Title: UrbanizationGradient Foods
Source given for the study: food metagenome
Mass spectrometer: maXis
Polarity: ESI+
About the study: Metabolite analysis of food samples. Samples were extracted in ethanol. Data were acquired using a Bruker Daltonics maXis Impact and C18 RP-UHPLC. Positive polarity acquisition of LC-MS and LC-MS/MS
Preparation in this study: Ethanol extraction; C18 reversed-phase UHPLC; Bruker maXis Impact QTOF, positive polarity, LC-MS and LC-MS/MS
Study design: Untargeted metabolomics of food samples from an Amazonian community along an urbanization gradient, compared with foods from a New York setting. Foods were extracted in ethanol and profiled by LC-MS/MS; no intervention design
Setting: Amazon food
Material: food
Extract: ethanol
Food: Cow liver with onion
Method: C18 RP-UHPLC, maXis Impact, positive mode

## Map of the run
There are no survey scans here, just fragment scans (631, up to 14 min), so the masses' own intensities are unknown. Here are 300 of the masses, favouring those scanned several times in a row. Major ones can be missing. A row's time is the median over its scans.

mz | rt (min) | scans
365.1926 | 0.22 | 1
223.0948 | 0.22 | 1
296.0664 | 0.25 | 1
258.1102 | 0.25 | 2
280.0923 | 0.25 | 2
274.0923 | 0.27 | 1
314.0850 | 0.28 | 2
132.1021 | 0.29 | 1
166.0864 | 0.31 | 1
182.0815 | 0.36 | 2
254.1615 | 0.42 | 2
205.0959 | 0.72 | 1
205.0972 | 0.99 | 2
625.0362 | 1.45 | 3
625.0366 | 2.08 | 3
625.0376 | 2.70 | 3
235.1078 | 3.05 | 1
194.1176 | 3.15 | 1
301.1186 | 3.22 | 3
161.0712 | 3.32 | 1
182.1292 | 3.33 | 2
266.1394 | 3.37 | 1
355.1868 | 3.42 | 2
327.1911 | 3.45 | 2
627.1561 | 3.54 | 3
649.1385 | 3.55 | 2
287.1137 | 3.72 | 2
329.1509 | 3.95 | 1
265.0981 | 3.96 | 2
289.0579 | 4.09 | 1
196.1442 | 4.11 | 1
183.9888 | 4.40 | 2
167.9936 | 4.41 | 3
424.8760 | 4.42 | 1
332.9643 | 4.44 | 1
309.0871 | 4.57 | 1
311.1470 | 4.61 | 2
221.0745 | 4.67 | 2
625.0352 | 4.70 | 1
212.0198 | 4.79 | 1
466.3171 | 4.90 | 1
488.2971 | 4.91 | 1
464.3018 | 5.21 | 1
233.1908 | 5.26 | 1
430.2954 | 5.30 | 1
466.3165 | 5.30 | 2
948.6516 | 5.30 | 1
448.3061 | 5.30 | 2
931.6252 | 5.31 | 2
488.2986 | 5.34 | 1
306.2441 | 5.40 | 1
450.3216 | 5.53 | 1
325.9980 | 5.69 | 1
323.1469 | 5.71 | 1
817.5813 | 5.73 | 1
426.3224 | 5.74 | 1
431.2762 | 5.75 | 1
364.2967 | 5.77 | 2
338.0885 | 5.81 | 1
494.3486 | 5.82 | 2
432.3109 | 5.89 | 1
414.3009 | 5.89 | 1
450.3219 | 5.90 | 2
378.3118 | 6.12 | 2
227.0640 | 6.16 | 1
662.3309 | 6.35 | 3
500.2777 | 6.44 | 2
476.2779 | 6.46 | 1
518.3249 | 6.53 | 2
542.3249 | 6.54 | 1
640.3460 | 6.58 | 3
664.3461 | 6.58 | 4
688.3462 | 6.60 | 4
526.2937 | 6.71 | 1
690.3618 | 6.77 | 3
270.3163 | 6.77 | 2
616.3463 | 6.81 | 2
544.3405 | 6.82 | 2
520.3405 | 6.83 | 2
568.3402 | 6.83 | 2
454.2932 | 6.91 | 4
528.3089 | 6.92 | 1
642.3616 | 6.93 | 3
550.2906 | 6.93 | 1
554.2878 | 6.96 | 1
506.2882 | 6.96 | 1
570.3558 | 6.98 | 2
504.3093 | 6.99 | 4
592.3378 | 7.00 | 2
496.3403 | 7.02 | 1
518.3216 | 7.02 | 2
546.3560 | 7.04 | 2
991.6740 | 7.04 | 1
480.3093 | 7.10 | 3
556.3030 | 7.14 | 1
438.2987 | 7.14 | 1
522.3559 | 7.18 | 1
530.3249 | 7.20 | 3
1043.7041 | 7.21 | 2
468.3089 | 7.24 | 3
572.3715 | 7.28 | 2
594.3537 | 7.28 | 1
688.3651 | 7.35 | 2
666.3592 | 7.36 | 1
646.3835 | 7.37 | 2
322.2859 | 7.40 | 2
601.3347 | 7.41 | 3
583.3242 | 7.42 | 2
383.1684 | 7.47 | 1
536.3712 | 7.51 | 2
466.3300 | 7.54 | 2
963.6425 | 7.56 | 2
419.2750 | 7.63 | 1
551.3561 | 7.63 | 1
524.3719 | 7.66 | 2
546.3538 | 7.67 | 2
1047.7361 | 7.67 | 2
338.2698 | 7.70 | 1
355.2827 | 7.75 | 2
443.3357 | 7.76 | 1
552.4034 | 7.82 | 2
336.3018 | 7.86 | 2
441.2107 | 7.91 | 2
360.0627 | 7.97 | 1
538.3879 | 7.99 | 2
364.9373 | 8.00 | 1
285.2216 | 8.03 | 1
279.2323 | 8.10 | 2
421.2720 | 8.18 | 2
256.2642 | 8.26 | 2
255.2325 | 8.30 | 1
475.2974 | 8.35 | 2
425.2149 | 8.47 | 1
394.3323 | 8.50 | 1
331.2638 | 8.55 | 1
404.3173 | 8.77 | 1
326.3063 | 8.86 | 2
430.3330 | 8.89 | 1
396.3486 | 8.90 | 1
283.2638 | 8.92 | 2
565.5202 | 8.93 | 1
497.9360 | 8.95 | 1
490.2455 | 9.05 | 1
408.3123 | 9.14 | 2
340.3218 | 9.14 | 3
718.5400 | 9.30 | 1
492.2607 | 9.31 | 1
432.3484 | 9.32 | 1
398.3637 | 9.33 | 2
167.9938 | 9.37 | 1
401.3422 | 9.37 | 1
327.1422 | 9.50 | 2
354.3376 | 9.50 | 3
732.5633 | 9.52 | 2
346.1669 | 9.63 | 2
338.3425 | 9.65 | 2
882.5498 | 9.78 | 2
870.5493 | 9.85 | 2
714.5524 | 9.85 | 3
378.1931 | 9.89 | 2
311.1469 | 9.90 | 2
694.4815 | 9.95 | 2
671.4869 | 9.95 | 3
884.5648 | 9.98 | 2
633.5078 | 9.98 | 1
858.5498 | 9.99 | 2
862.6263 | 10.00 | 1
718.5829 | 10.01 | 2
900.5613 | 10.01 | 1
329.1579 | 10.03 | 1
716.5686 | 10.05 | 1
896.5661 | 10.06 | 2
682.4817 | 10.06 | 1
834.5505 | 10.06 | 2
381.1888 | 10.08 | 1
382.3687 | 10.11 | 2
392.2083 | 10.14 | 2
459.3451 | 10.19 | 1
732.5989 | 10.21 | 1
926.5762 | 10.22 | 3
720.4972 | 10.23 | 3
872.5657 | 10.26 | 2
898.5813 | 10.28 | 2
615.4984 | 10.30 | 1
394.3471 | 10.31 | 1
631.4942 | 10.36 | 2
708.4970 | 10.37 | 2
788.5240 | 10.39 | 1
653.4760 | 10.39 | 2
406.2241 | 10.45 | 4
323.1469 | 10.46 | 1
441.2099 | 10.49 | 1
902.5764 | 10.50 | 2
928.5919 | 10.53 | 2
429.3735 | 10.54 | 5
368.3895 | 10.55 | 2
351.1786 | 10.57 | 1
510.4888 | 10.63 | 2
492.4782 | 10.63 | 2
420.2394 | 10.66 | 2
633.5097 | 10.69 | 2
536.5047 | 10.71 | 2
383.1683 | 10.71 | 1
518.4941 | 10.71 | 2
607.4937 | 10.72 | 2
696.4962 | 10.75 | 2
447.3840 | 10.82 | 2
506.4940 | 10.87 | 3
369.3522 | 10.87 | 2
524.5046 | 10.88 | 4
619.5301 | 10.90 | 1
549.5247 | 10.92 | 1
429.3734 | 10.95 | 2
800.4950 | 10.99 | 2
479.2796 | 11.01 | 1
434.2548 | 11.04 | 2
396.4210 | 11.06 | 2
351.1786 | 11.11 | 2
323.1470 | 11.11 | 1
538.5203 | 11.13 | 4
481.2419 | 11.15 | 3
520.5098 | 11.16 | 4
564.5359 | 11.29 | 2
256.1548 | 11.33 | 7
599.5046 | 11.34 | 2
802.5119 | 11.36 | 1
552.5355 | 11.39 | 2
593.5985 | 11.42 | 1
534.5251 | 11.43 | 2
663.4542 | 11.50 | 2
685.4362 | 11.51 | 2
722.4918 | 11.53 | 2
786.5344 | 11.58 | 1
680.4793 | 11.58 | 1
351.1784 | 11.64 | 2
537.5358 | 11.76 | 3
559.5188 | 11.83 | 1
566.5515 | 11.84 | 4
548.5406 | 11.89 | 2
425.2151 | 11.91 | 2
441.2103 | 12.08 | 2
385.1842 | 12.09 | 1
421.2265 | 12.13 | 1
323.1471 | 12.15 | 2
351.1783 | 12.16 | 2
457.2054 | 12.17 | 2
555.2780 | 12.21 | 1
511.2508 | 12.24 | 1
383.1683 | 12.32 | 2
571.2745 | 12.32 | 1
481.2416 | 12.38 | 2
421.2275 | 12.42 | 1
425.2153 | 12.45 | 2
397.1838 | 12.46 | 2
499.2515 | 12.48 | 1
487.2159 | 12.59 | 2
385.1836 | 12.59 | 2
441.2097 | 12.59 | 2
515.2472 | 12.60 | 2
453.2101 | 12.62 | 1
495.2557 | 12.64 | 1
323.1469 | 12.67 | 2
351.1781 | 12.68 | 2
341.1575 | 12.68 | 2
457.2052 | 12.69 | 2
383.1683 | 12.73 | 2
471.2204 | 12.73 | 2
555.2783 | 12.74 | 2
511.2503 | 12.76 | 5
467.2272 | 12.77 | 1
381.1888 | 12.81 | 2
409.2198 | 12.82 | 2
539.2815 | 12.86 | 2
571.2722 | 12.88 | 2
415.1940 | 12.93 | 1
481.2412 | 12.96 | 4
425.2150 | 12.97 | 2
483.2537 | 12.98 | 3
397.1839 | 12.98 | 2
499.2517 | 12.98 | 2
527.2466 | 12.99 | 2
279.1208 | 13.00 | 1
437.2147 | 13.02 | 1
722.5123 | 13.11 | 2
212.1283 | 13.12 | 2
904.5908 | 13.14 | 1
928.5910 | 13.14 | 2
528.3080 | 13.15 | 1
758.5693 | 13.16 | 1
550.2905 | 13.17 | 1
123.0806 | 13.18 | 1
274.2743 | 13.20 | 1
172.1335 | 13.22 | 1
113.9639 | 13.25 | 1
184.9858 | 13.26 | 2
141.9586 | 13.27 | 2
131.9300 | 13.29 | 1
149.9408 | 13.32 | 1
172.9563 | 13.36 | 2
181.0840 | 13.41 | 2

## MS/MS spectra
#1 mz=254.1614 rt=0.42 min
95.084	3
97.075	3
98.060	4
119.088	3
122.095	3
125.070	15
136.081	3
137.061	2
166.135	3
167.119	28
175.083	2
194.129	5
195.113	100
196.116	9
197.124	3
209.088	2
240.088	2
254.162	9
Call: Tentatively Verpacamide A, NC(N)=NCCCC1NC(=O)C2CCCN2C1=O or a related isomer (C11H19N5O2, [M+H]+). Estimated probability 0.67. Likely class: Carboxylic acids and derivatives.
Annotated peaks: 98.060 C5H8NO+; 125.070 C6H9N2O+; 167.119 C9H15N2O+ loss of C2H5N3O; 194.129 C10H16N3O+ loss of CH4N2O; 195.113 C10H15N2O2+ loss of CH5N3; 254.162 C11H20N5O2+ (precursor)

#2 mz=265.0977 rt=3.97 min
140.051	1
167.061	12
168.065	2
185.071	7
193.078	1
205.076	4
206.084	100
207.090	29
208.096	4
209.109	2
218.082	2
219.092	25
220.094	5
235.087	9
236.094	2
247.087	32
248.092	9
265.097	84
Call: Likely Perlolyrine, OCc1ccc(-c2nccc3c2[nH]c2ccccc23)o1 (C16H12N2O2, [M+H]+). Estimated probability 0.74.
Annotated peaks: 167.061 C11H7N2+ (piece *c1nccc2c1[nH]c1ccccc12); 185.071 C11H9N2O+ loss of C5H4O; 206.084 C14H10N2+•; 219.092 C15H11N2+ loss of CH2O2; 235.087 C15H11N2O+ loss of CH2O; 247.087 C16H11N2O+ loss of H2O; 265.097 C16H13N2O2+ (precursor)
Chance of each structure for C16H12N2O2 [M+H]+: Perlolyrine, OCc1ccc(-c2nccc3c2[nH]c2ccccc23)o1: 0.74; none of these: 0.26

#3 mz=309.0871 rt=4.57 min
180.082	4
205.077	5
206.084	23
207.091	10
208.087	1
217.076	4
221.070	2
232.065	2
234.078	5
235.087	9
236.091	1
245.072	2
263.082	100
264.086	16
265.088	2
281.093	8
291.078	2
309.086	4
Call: Likely Flazin, O=C(O)c1cc2c([nH]c3ccccc32)c(-c2ccc(CO)o2)n1 (C17H12N2O4, [M+H]+). Estimated probability 0.81. Likely class: Harmala alkaloids.
Annotated peaks: 205.077 C14H9N2+; 206.084 C14H10N2+•; 235.087 C15H11N2O+ loss of C2H2O3; 263.082 C16H11N2O2+ loss of CH2O2; 281.093 C16H13N2O3+ loss of CO; 309.086 C17H13N2O4+ (precursor)
Chance of each structure for C17H12N2O4 [M+H]+: Flazin, O=C(O)c1cc2c([nH]c3ccccc32)c(-c2ccc(CO)o2)n1: 0.81; none of these: 0.19

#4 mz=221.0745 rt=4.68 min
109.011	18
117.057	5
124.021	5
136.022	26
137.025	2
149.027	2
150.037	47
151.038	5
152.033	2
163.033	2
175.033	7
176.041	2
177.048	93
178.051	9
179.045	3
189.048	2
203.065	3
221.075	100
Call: 2-(4-Morpholinyl)benzothiazole, C11H12N2OS, [M+H]+, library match (level 2). SMILES c1cccc2nc(N3CCOCC3)sc12. Compound class: Organoheterocyclic compounds / Benzothiazoles.
Annotated peaks: 109.011 C6H5S+; 124.021 C6H6NS+ loss of C5H7NO; 136.022 C7H6NS+ (piece *c1nc2ccccc2s1); 150.037 C8H8NS+ loss of C3H5NO; 163.033 C8H7N2S+ loss of C3H6O; 175.033 C9H7N2S+ loss of C2H6O; 177.048 C9H9N2S+ loss of C2H4O; 189.048 C10H9N2S+ loss of CH4O; 203.065 C11H11N2S+ loss of H2O; 221.075 C11H13N2OS+ (precursor)

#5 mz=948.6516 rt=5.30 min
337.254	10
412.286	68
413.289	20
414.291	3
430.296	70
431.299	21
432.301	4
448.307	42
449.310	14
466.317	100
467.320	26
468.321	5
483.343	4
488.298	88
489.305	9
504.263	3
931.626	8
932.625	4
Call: Likely glycocholic acid, CC(CCC(=O)NCC(=O)O)C1CCC2C3C(O)CC4CC(O)CCC4(C)C3CC(O)C12C (C26H43NO6, [2M+NH4]+). Estimated probability 0.80. Likely class: Steroids and steroid derivatives. This ion alone may not settle the call.
Annotated peaks: 337.254 C24H33O+; 412.286 C26H38NO3+; 430.296 C26H40NO4+; 448.307 C26H42NO5+; 466.317 C26H44NO6+; 483.343 C26H47N2O6+; 488.298 C23H42N3O8+; 931.626 C52H87N2O12+ loss of NH3

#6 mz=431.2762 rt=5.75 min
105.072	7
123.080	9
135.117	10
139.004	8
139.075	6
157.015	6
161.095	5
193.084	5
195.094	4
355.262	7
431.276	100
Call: [M+Na]+ of C24H40O5; probably cholic acid, CC(CCC(=O)O)C1CCC2C3C(O)CC4CC(O)CCC4(C)C3CC(O)C12C or a near isomer. Estimated probability 0.80. Likely class: Steroids and steroid derivatives. This ion alone may not settle the call.
Annotated peaks: 123.080 C8H11O+; 135.117 C10H15+; 139.075 C8H11O2+; 193.084 C9H14NaO3+; 355.262 C22H36NaO2+ loss of C2H4O3; 431.276 C24H40NaO5+ (precursor)

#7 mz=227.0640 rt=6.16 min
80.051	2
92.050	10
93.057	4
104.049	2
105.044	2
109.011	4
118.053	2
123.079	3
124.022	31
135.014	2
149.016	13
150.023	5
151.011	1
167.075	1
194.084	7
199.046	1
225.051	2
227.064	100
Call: Tentatively N-phenyl-1,3-benzothiazol-2-amine, c1ccc(Nc2nc3ccccc3s2)cc1 (C13H10N2S, [M+H]+). Estimated probability 0.55. Likely class: Benzothiazoles.
Annotated peaks: 92.050 C6H6N+; 93.057 C6H7N+•; 104.049 C7H6N+; 105.044 C6H5N2+; 109.011 C6H5S+; 124.022 C6H6NS+; 149.016 C7H5N2S+ loss of C6H6; 194.084 C13H10N2+•; 227.064 C13H11N2S+ (precursor)
Chance of each structure for C13H10N2S [M+H]+: N-phenyl-1,3-benzothiazol-2-amine, c1ccc(Nc2nc3ccccc3s2)cc1: 0.55; none of these: 0.45

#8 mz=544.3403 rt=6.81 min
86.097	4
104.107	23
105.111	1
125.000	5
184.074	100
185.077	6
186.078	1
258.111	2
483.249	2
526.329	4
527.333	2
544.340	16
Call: Level 3: LPC 20:4 | C28H50NO7P | [M+H]+. Double-bond position and branching are not determined.
Annotated peaks: 86.097 C5H12N+; 104.107 C5H14NO+; 125.000 C2H6O4P+; 184.074 C5H15NO4P+; 526.329 C28H49NO6P+ loss of H2O; 544.340 C28H51NO7P+ (precursor)

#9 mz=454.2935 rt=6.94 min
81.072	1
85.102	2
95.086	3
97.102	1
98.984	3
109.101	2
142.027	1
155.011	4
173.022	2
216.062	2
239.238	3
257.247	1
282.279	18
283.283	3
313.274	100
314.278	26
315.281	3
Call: LPE 16:0, C21H44NO7P, [M+H]+; lysophosphatidylethanolamine by its class-specific fragments. Branching and the place of the chain on the backbone are not determined.
Annotated peaks: 155.011 C3H8O5P+; 282.279 C18H36NO+; 313.274 C19H37O3+

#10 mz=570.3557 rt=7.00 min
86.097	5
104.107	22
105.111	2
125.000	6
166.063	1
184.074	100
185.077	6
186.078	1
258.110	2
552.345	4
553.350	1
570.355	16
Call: [M+H]+ of LPC 22:5, C30H52NO7P (rule-based lipid annotation).
Annotated peaks: 86.097 C5H12N+; 104.107 C5H14NO+; 125.000 C2H6O4P+; 184.074 C5H15NO4P+; 552.345 C30H51NO6P+ loss of H2O; 570.355 C30H53NO7P+ (precursor)

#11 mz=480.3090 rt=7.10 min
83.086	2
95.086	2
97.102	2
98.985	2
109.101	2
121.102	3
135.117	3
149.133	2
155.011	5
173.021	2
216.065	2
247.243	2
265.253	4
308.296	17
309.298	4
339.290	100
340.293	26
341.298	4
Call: [M+H]+ of LPE 18:1, C23H46NO7P (rule-based lipid annotation). Double-bond position and branching are not determined.
Annotated peaks: 155.011 C3H8O5P+; 308.296 C20H38NO+; 339.290 C21H39O3+

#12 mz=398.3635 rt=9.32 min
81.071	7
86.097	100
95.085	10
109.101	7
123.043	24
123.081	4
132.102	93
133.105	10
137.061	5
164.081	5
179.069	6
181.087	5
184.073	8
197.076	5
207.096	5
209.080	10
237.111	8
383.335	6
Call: Tentatively 4-methyl-2-(octadecanoylamino)pentanoic acid, CCCCCCCCCCCCCCCCCC(=O)NC(CC(C)C)C(=O)O or a related isomer (C24H47NO3, [M+H]+). Estimated probability 0.66. Likely class: Carboxylic acids and derivatives.
Annotated peaks: 86.097 C5H12N+; 95.085 C7H11+; 109.101 C8H13+; 123.081 C8H11O+; 132.102 C6H14NO2+

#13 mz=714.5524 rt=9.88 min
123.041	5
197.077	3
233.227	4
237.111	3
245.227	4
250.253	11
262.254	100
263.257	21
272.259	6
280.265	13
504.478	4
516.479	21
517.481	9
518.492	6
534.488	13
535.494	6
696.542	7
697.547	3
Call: Tentatively the lipid HexCer 34:2;O3 (C40H75NO9, [M+H]+). Estimated probability 0.52.
Annotated peaks: 245.227 C18H29+; 250.253 C17H32N+; 262.254 C18H32N+; 272.259 C16H34NO2+; 280.265 C18H34NO+; 504.478 C33H62NO2+; 516.479 C34H62NO2+; 534.488 C34H64NO3+; 696.542 C40H74NO8+ loss of H2O

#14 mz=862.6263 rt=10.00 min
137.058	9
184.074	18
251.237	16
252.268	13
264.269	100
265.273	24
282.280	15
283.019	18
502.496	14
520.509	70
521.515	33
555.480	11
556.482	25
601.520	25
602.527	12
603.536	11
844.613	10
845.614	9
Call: Probably Hex2Cer 34:1;O2, C46H87NO13, as [M+H]+. Estimated probability 0.89.
Annotated peaks: 251.237 C17H31O+; 264.269 C18H34N+; 282.280 C18H36NO+; 520.509 C34H66NO2+; 602.527 C39H70O4+•; 603.536 C39H71O4+; 844.613 C46H86NO12+ loss of H2O

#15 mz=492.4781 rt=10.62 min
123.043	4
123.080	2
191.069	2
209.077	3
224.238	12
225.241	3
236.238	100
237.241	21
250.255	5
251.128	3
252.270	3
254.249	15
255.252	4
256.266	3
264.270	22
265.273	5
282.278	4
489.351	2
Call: Tentatively the lipid Cer 32:1;O2 (C32H63NO3, [M+H-H2O]+). Estimated probability 0.64.
Annotated peaks: 224.238 C15H30N+; 236.238 C16H30N+; 254.249 C16H32NO+; 264.270 C18H34N+

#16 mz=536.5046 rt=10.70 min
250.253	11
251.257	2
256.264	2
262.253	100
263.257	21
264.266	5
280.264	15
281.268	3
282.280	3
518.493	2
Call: Tentatively the lipid Cer 34:2;O2 (C34H65NO3, [M+H]+). Estimated probability 0.54.
Annotated peaks: 250.253 C17H32N+; 262.253 C18H32N+; 280.264 C18H34NO+

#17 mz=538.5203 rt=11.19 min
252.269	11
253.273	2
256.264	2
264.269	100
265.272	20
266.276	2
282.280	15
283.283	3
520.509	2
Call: Fragments are those of a ceramide. Mass fits Cer 18:1;O2/16:0, C34H67NO3, as [M+H]+. Double-bond positions are not determined.
Annotated peaks: 252.269 C17H34N+; 264.269 C18H34N+; 282.280 C18H36NO+

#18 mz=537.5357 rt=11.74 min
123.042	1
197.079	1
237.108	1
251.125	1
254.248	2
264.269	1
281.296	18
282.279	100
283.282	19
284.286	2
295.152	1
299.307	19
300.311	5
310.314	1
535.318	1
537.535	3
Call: Tentatively N-[2-(hexadecanoylamino)ethyl]hexadecanamide, CCCCCCCCCCCCCCCC(=O)NCCNC(=O)CCCCCCCCCCCCCCC or a related isomer (C34H68N2O2, [M+H]+). Estimated probability 0.68. Likely class: Fatty Acyls.
Annotated peaks: 281.296 C18H37N2+; 282.279 C18H36NO+; 299.307 C18H39N2O+; 537.535 C34H69N2O2+ (precursor)

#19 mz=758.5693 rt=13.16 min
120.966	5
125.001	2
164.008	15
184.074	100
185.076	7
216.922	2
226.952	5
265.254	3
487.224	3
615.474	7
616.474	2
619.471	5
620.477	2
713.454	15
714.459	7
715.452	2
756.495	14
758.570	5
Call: PC 34:2, C42H80NO8P, [M+H]+; phosphatidylcholine by its class-specific fragments. Only the total of carbons and double bonds is known.
Annotated peaks: 184.074 C5H15NO4P+; 615.474 C35H68O6P+; 619.471 C34H68O7P+; 758.570 C42H81NO8P+ (precursor)

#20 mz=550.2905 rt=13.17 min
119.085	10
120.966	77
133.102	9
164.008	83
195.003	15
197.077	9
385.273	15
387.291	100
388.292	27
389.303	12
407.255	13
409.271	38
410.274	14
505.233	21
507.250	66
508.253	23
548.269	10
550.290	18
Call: Probably LPE 22:5, C27H46NO7P, as [M+Na]+. Estimated probability 0.78.
Annotated peaks: 119.085 C9H11+; 133.102 C10H13+; 164.008 C2H8NNaO4P+; 195.003 C3H9NaO6P+; 387.291 C25H39O3+; 389.303 C23H42NaO3+; 409.271 C25H38NaO3+; 505.233 C25H39NaO7P+ loss of C2H7N; 507.250 C25H41NaO7P+ loss of C2H5N; 550.290 C27H46NNaO7P+ (precursor)

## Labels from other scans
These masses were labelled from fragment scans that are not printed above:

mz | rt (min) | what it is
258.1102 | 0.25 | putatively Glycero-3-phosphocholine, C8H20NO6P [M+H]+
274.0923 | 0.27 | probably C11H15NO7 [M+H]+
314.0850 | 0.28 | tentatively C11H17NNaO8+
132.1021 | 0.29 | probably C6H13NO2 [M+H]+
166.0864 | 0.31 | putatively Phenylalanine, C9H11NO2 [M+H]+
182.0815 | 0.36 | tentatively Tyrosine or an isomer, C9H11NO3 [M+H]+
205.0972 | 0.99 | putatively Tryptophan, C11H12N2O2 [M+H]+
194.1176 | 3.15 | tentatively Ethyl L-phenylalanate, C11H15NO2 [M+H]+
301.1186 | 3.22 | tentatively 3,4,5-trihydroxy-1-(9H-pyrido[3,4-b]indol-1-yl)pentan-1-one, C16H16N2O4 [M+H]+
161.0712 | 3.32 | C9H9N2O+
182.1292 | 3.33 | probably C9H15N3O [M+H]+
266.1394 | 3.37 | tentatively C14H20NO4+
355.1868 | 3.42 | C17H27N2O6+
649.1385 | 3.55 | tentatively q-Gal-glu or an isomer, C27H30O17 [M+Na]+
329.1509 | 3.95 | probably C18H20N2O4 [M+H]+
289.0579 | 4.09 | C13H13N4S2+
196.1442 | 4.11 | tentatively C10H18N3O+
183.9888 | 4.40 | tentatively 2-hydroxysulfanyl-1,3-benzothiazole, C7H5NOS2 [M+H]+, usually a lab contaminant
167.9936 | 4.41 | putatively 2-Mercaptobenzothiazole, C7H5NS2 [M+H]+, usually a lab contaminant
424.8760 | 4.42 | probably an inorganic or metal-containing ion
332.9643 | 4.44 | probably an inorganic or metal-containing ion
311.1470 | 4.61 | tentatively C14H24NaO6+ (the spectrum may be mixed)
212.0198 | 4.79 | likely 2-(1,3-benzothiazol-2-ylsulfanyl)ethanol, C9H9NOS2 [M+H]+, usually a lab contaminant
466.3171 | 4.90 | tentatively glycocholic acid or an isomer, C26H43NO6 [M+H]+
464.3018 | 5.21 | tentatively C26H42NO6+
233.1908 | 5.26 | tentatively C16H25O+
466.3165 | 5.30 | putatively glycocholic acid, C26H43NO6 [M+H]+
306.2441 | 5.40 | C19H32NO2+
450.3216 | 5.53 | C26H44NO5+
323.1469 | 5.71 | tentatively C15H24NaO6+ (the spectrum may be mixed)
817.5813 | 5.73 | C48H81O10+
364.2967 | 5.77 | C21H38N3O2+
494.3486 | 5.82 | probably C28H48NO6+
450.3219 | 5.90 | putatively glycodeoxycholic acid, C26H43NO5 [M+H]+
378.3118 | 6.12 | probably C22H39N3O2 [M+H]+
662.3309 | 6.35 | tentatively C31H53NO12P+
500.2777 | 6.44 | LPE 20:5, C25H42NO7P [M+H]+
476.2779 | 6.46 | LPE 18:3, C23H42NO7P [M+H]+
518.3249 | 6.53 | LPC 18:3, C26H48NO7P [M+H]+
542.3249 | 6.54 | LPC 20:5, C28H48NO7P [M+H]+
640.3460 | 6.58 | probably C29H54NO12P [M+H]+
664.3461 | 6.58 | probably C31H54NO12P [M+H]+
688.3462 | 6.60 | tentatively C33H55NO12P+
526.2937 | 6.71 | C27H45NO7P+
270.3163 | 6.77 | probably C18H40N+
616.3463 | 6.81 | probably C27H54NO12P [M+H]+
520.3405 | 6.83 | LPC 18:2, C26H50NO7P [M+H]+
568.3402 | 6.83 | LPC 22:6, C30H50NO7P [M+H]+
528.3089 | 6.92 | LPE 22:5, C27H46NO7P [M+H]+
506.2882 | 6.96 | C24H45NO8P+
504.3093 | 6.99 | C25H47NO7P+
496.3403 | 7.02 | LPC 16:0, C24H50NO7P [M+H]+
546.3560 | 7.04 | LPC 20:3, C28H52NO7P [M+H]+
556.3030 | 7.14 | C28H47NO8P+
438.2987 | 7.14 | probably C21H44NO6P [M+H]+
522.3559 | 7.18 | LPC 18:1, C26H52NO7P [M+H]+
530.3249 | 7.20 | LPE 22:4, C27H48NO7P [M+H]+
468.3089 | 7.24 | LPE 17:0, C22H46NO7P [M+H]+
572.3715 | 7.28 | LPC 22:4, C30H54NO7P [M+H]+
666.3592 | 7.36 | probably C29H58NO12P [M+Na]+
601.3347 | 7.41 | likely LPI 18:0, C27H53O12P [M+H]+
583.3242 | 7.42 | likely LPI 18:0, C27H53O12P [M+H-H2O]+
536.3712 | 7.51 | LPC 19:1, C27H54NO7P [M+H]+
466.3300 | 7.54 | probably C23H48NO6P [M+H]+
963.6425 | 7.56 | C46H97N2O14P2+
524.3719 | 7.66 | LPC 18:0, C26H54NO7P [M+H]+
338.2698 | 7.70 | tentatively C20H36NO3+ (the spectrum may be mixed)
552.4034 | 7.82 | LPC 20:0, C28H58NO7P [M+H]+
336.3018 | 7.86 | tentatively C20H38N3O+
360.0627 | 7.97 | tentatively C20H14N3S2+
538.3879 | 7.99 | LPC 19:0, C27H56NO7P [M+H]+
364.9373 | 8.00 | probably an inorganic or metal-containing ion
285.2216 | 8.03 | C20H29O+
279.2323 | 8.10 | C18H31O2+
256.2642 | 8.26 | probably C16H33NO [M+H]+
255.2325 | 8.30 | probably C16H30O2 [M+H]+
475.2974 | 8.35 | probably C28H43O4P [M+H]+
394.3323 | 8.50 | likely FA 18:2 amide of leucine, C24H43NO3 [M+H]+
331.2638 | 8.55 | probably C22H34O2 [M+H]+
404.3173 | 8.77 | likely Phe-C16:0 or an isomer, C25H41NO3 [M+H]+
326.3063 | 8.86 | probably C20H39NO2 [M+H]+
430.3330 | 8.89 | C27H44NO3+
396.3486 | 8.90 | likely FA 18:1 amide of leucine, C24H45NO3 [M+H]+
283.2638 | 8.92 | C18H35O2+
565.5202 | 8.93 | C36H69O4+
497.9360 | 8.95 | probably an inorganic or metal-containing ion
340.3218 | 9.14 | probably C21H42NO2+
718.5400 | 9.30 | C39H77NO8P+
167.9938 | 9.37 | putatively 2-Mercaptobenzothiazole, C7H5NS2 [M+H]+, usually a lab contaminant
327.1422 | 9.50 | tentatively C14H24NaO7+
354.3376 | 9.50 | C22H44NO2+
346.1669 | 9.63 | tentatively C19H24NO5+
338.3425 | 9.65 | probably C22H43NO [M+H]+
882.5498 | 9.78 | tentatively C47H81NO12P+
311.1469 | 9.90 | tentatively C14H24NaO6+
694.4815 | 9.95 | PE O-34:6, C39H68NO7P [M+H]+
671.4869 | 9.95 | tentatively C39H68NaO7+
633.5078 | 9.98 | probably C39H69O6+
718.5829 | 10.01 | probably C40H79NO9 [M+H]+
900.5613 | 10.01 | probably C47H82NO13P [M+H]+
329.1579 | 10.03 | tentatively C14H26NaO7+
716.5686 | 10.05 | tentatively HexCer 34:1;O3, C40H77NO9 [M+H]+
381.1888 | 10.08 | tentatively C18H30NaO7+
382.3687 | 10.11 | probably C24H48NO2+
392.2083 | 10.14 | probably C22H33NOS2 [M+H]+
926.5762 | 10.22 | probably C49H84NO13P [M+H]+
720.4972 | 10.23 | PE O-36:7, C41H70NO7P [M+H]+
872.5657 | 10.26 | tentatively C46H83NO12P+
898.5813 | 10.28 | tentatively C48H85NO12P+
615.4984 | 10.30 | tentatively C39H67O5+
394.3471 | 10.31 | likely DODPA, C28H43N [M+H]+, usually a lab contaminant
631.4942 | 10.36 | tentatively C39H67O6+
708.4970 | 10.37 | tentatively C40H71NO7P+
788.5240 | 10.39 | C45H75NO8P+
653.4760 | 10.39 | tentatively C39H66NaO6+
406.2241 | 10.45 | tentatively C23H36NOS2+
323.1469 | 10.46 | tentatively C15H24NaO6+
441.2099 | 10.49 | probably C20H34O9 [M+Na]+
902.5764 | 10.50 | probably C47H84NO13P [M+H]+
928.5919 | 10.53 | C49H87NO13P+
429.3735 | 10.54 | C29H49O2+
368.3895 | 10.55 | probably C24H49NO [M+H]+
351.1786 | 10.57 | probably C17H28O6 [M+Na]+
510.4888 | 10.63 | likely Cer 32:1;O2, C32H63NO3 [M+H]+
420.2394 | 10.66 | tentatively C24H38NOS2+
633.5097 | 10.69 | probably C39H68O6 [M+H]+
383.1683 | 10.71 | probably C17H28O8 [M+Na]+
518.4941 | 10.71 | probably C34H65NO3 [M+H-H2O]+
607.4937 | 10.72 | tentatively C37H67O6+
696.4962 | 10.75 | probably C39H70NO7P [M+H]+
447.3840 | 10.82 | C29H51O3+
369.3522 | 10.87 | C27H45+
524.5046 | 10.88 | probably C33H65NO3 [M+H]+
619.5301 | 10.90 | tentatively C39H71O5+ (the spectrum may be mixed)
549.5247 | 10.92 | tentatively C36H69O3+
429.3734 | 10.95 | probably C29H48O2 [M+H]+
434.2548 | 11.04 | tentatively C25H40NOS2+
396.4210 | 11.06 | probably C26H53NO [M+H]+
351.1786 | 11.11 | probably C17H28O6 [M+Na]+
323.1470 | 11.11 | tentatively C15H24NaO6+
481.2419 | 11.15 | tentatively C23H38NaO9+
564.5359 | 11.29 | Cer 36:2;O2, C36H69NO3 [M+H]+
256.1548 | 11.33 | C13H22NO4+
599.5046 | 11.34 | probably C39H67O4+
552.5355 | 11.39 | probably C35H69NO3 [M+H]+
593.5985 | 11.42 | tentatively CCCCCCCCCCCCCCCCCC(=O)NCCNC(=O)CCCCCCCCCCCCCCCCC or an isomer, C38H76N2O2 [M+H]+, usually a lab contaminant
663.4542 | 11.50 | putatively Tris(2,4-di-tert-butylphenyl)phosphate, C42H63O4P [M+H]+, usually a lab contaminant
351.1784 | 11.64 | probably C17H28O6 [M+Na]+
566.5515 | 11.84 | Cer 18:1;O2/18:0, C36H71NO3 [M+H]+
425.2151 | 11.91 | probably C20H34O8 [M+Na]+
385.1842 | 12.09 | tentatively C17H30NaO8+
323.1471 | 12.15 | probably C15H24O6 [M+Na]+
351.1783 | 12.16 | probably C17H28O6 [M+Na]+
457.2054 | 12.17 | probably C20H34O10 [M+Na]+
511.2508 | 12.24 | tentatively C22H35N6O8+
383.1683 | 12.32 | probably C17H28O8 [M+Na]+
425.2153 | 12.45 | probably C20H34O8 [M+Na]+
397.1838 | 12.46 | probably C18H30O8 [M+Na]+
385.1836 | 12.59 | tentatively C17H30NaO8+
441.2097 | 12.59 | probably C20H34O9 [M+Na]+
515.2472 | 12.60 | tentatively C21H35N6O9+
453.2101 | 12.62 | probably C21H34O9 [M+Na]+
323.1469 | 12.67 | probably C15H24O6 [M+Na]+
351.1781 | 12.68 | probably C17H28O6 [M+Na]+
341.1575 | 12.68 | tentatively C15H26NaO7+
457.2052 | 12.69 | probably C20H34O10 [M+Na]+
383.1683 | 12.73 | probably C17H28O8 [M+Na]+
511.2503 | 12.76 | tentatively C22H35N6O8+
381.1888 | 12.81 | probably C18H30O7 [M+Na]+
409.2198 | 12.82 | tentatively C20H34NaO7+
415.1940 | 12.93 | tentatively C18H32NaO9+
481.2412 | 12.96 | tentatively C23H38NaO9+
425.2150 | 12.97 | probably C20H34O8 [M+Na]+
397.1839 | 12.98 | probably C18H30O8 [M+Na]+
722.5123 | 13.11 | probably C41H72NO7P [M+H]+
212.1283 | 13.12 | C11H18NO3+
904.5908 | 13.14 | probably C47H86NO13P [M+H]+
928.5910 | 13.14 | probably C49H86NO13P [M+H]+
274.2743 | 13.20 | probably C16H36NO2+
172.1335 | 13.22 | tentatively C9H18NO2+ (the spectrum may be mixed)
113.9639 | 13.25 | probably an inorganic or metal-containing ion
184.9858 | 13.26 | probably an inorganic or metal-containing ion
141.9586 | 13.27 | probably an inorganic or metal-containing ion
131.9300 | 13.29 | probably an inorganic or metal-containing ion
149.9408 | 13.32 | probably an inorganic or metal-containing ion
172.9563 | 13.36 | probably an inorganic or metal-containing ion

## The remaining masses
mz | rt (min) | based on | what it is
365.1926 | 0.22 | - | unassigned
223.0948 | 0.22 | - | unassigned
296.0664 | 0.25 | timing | probably [M+K]+ of the molecule that gives 258.1102 (putatively Glycero-3-phosphocholine)
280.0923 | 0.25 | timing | probably [M+Na]+ of the molecule that gives 258.1102 (putatively Glycero-3-phosphocholine)
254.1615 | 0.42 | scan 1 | tentatively Verpacamide A or an isomer, C11H19N5O2 [M+H]+
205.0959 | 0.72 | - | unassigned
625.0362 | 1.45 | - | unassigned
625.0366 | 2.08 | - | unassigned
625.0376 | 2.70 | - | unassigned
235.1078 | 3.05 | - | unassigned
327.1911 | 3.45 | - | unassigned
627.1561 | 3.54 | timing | probably [M+H]+ of the molecule that gives 649.1385 (tentatively q-Gal-glu or an isomer)
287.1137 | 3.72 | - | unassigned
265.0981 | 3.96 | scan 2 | likely Perlolyrine, C16H12N2O2 [M+H]+
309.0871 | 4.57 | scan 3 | likely Flazin, C17H12N2O4 [M+H]+
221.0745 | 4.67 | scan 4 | putatively 2-(4-Morpholinyl)benzothiazole, C11H12N2OS [M+H]+, usually a lab contaminant
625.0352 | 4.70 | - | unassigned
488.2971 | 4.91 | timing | probably [M+Na]+ of the molecule that gives 466.3171 (tentatively glycocholic acid or an isomer)
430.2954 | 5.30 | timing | probably [M+H-2H2O]+ of the molecule that gives 466.3165 (putatively glycocholic acid)
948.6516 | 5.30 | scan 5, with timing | probably [2M+NH4]+ of the molecule that gives 466.3165 (putatively glycocholic acid)
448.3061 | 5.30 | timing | probably [M+H-H2O]+ of the molecule that gives 466.3165 (putatively glycocholic acid)
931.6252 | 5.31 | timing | probably [2M+H]+ of the molecule that gives 466.3165 (putatively glycocholic acid)
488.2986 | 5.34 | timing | probably [M+Na]+ of the molecule that gives 466.3165 (putatively glycocholic acid)
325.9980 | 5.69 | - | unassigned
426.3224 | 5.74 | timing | probably [M+NH4]+ of the molecule that gives 431.2762 (likely cholic acid or an isomer)
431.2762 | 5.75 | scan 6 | likely cholic acid or an isomer, C24H40O5 [M+Na]+
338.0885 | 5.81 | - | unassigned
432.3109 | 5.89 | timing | probably [M+H-H2O]+ of the molecule that gives 450.3219 (putatively glycodeoxycholic acid)
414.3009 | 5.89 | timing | probably [M+H-2H2O]+ of the molecule that gives 450.3219 (putatively glycodeoxycholic acid)
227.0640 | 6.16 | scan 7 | tentatively N-phenyl-1,3-benzothiazol-2-amine, C13H10N2S [M+H]+, usually a lab contaminant
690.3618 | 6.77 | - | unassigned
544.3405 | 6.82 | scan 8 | LPC 20:4, C28H50NO7P [M+H]+
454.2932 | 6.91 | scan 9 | LPE 16:0, C21H44NO7P [M+H]+
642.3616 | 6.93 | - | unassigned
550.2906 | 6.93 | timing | probably [M+Na]+ of the molecule that gives 528.3089 (LPE 22:5)
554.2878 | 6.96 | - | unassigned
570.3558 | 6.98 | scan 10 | LPC 22:5, C30H52NO7P [M+H]+
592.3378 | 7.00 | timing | probably [M+Na]+ of the molecule that gives 570.3558 (LPC 22:5)
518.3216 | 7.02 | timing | probably [M+Na]+ of the molecule that gives 496.3403 (LPC 16:0)
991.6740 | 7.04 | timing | probably [2M+H]+ of the molecule that gives 496.3403 (LPC 16:0)
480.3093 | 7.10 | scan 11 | LPE 18:1, C23H46NO7P [M+H]+
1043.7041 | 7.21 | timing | probably [2M+H]+ of the molecule that gives 522.3559 (LPC 18:1)
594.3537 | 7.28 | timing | probably [M+Na]+ of the molecule that gives 572.3715 (LPC 22:4)
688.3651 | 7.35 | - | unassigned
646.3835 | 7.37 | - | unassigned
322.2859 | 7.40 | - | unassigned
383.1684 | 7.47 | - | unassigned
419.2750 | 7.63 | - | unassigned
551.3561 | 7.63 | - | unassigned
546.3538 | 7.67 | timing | probably [M+Na]+ of the molecule that gives 524.3719 (LPC 18:0)
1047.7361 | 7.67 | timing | probably [2M+H]+ of the molecule that gives 524.3719 (LPC 18:0)
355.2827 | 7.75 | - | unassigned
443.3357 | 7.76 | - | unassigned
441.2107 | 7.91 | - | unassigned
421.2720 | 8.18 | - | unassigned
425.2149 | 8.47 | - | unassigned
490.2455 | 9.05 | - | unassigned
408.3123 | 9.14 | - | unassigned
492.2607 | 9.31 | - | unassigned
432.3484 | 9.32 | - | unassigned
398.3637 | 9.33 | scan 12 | tentatively 4-methyl-2-(octadecanoylamino)pentanoic acid or an isomer, C24H47NO3 [M+H]+
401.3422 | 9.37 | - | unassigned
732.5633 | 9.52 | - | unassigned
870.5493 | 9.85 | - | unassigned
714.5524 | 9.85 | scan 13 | tentatively HexCer 34:2;O3, C40H75NO9 [M+H]+
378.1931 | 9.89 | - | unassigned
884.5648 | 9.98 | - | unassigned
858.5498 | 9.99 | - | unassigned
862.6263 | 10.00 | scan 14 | likely Hex2Cer 34:1;O2, C46H87NO13 [M+H]+
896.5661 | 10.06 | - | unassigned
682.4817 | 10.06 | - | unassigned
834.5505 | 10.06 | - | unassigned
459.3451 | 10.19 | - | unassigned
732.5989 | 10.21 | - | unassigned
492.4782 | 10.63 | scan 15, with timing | probably [M+H-H2O]+ of the molecule that gives 510.4888 (likely Cer 32:1;O2)
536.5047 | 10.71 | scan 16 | tentatively Cer 34:2;O2, C34H65NO3 [M+H]+
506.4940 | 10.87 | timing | probably [M+H-H2O]+ of the molecule that gives 524.5046 (C33H65NO3)
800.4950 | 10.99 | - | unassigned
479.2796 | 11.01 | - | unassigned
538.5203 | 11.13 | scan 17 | Cer 18:1;O2/16:0, C34H67NO3 [M+H]+
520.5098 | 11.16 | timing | probably [M+H-H2O]+ of the molecule that gives 538.5203 (Cer 18:1;O2/16:0)
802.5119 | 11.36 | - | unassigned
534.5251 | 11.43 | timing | probably [M+H-H2O]+ of the molecule that gives 552.5355 (C35H69NO3)
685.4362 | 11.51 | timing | probably [M+Na]+ of the molecule that gives 663.4542 (putatively Tris(2,4-di-tert-butylphenyl)phosphate), usually a lab contaminant
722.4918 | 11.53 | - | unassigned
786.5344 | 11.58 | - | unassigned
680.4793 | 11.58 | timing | probably [M+NH4]+ of the molecule that gives 663.4542 (putatively Tris(2,4-di-tert-butylphenyl)phosphate), usually a lab contaminant
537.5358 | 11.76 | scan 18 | tentatively N-[2-(hexadecanoylamino)ethyl]hexadecanamide or an isomer, C34H68N2O2 [M+H]+, usually a lab contaminant
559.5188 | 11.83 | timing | probably [M+Na]+ of the molecule that gives 537.5358 (tentatively N-[2-(hexadecanoylamino)ethyl]hexadecanamide or an isomer), usually a lab contaminant
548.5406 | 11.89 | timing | probably [M+H-H2O]+ of the molecule that gives 566.5515 (Cer 18:1;O2/18:0)
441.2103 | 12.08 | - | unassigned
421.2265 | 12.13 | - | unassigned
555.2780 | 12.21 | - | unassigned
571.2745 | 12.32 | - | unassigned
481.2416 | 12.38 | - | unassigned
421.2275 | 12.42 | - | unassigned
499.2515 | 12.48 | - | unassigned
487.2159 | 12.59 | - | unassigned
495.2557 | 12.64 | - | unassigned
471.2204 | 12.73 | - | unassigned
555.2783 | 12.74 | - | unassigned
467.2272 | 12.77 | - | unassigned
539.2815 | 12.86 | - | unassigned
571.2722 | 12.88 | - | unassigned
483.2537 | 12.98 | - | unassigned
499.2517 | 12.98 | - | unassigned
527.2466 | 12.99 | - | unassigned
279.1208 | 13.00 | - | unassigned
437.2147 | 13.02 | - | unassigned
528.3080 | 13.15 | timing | probably [M+H]+ of the molecule that gives 550.2905 (likely LPE 22:5)
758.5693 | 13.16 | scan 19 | PC 34:2, C42H80NO8P [M+H]+
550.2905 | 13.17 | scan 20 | likely LPE 22:5, C27H46NO7P [M+Na]+
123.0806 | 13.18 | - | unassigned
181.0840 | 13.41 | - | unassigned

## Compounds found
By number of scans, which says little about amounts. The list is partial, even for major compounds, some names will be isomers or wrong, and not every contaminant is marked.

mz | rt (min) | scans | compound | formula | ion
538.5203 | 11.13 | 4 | Cer 18:1;O2/16:0 | C34H67NO3 | [M+H]+
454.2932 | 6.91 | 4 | LPE 16:0 | C21H44NO7P | [M+H]+
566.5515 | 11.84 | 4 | Cer 18:1;O2/18:0 | C36H71NO3 | [M+H]+
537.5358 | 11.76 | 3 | tentatively N-[2-(hexadecanoylamino)ethyl]hexadecanamide or an isomer, usually a lab contaminant | C34H68N2O2 | [M+H]+
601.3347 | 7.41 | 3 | likely LPI 18:0 | C27H53O12P | [M+H]+
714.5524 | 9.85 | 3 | tentatively HexCer 34:2;O3 | C40H75NO9 | [M+H]+
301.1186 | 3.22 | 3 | tentatively 3,4,5-trihydroxy-1-(9H-pyrido[3,4-b]indol-1-yl)pentan-1-one | C16H16N2O4 | [M+H]+
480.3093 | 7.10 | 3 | LPE 18:1 | C23H46NO7P | [M+H]+
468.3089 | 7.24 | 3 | LPE 17:0 | C22H46NO7P | [M+H]+
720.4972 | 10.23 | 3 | PE O-36:7 | C41H70NO7P | [M+H]+
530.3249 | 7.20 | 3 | LPE 22:4 | C27H48NO7P | [M+H]+
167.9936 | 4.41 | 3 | putatively 2-Mercaptobenzothiazole, usually a lab contaminant | C7H5NS2 | [M+H]+
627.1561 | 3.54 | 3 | tentatively q-Gal-glu or an isomer | C27H30O17 | probably [M+H]+
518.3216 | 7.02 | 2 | LPC 16:0 | C24H50NO7P | probably [M+Na]+
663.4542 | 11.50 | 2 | putatively Tris(2,4-di-tert-butylphenyl)phosphate, usually a lab contaminant | C42H63O4P | [M+H]+
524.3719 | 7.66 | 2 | LPC 18:0 | C26H54NO7P | [M+H]+
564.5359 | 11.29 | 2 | Cer 36:2;O2 | C36H69NO3 | [M+H]+
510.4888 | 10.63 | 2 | likely Cer 32:1;O2 | C32H63NO3 | [M+H]+
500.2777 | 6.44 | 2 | LPE 20:5 | C25H42NO7P | [M+H]+
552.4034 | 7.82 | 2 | LPC 20:0 | C28H58NO7P | [M+H]+
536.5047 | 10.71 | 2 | tentatively Cer 34:2;O2 | C34H65NO3 | [M+H]+
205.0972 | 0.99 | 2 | putatively Tryptophan | C11H12N2O2 | [M+H]+
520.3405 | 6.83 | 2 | LPC 18:2 | C26H50NO7P | [M+H]+
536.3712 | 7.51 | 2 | LPC 19:1 | C27H54NO7P | [M+H]+
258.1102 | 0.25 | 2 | putatively Glycero-3-phosphocholine | C8H20NO6P | [M+H]+
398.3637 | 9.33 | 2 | tentatively 4-methyl-2-(octadecanoylamino)pentanoic acid or an isomer | C24H47NO3 | [M+H]+
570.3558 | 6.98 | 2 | LPC 22:5 | C30H52NO7P | [M+H]+
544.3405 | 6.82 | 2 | LPC 20:4 | C28H50NO7P | [M+H]+
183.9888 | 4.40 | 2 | tentatively 2-hydroxysulfanyl-1,3-benzothiazole, usually a lab contaminant | C7H5NOS2 | [M+H]+
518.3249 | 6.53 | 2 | LPC 18:3 | C26H48NO7P | [M+H]+
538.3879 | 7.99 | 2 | LPC 19:0 | C27H56NO7P | [M+H]+
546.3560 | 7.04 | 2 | LPC 20:3 | C28H52NO7P | [M+H]+
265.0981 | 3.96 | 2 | likely Perlolyrine | C16H12N2O2 | [M+H]+
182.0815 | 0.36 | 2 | tentatively Tyrosine or an isomer | C9H11NO3 | [M+H]+
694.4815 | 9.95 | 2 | PE O-34:6 | C39H68NO7P | [M+H]+
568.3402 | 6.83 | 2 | LPC 22:6 | C30H50NO7P | [M+H]+
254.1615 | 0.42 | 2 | tentatively Verpacamide A or an isomer | C11H19N5O2 | [M+H]+
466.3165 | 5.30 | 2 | putatively glycocholic acid | C26H43NO6 | [M+H]+
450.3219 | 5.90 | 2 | putatively glycodeoxycholic acid | C26H43NO5 | [M+H]+
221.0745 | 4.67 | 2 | putatively 2-(4-Morpholinyl)benzothiazole, usually a lab contaminant | C11H12N2OS | [M+H]+
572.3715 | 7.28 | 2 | LPC 22:4 | C30H54NO7P | [M+H]+
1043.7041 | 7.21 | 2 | LPC 18:1 | C26H52NO7P | probably [2M+H]+
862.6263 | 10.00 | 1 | likely Hex2Cer 34:1;O2 | C46H87NO13 | [M+H]+
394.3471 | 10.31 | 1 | likely DODPA, usually a lab contaminant | C28H43N | [M+H]+
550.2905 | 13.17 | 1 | likely LPE 22:5 | C27H46NO7P | [M+Na]+
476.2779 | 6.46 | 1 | LPE 18:3 | C23H42NO7P | [M+H]+
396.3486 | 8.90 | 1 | likely FA 18:1 amide of leucine | C24H45NO3 | [M+H]+
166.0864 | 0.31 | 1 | putatively Phenylalanine | C9H11NO2 | [M+H]+
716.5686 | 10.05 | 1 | tentatively HexCer 34:1;O3 | C40H77NO9 | [M+H]+
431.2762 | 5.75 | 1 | likely cholic acid or an isomer | C24H40O5 | [M+Na]+
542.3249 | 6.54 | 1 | LPC 20:5 | C28H48NO7P | [M+H]+
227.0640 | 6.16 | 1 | tentatively N-phenyl-1,3-benzothiazol-2-amine, usually a lab contaminant | C13H10N2S | [M+H]+
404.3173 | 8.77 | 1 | likely Phe-C16:0 or an isomer | C25H41NO3 | [M+H]+
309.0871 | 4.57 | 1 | likely Flazin | C17H12N2O4 | [M+H]+
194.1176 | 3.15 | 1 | tentatively Ethyl L-phenylalanate | C11H15NO2 | [M+H]+
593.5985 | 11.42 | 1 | tentatively CCCCCCCCCCCCCCCCCC(=O)NCCNC(=O)CCCCCCCCCCCCCCCCC or an isomer, usually a lab contaminant | C38H76N2O2 | [M+H]+
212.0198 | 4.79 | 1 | likely 2-(1,3-benzothiazol-2-ylsulfanyl)ethanol, usually a lab contaminant | C9H9NOS2 | [M+H]+
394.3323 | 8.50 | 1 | likely FA 18:2 amide of leucine | C24H43NO3 | [M+H]+
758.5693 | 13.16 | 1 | PC 34:2 | C42H80NO8P | [M+H]+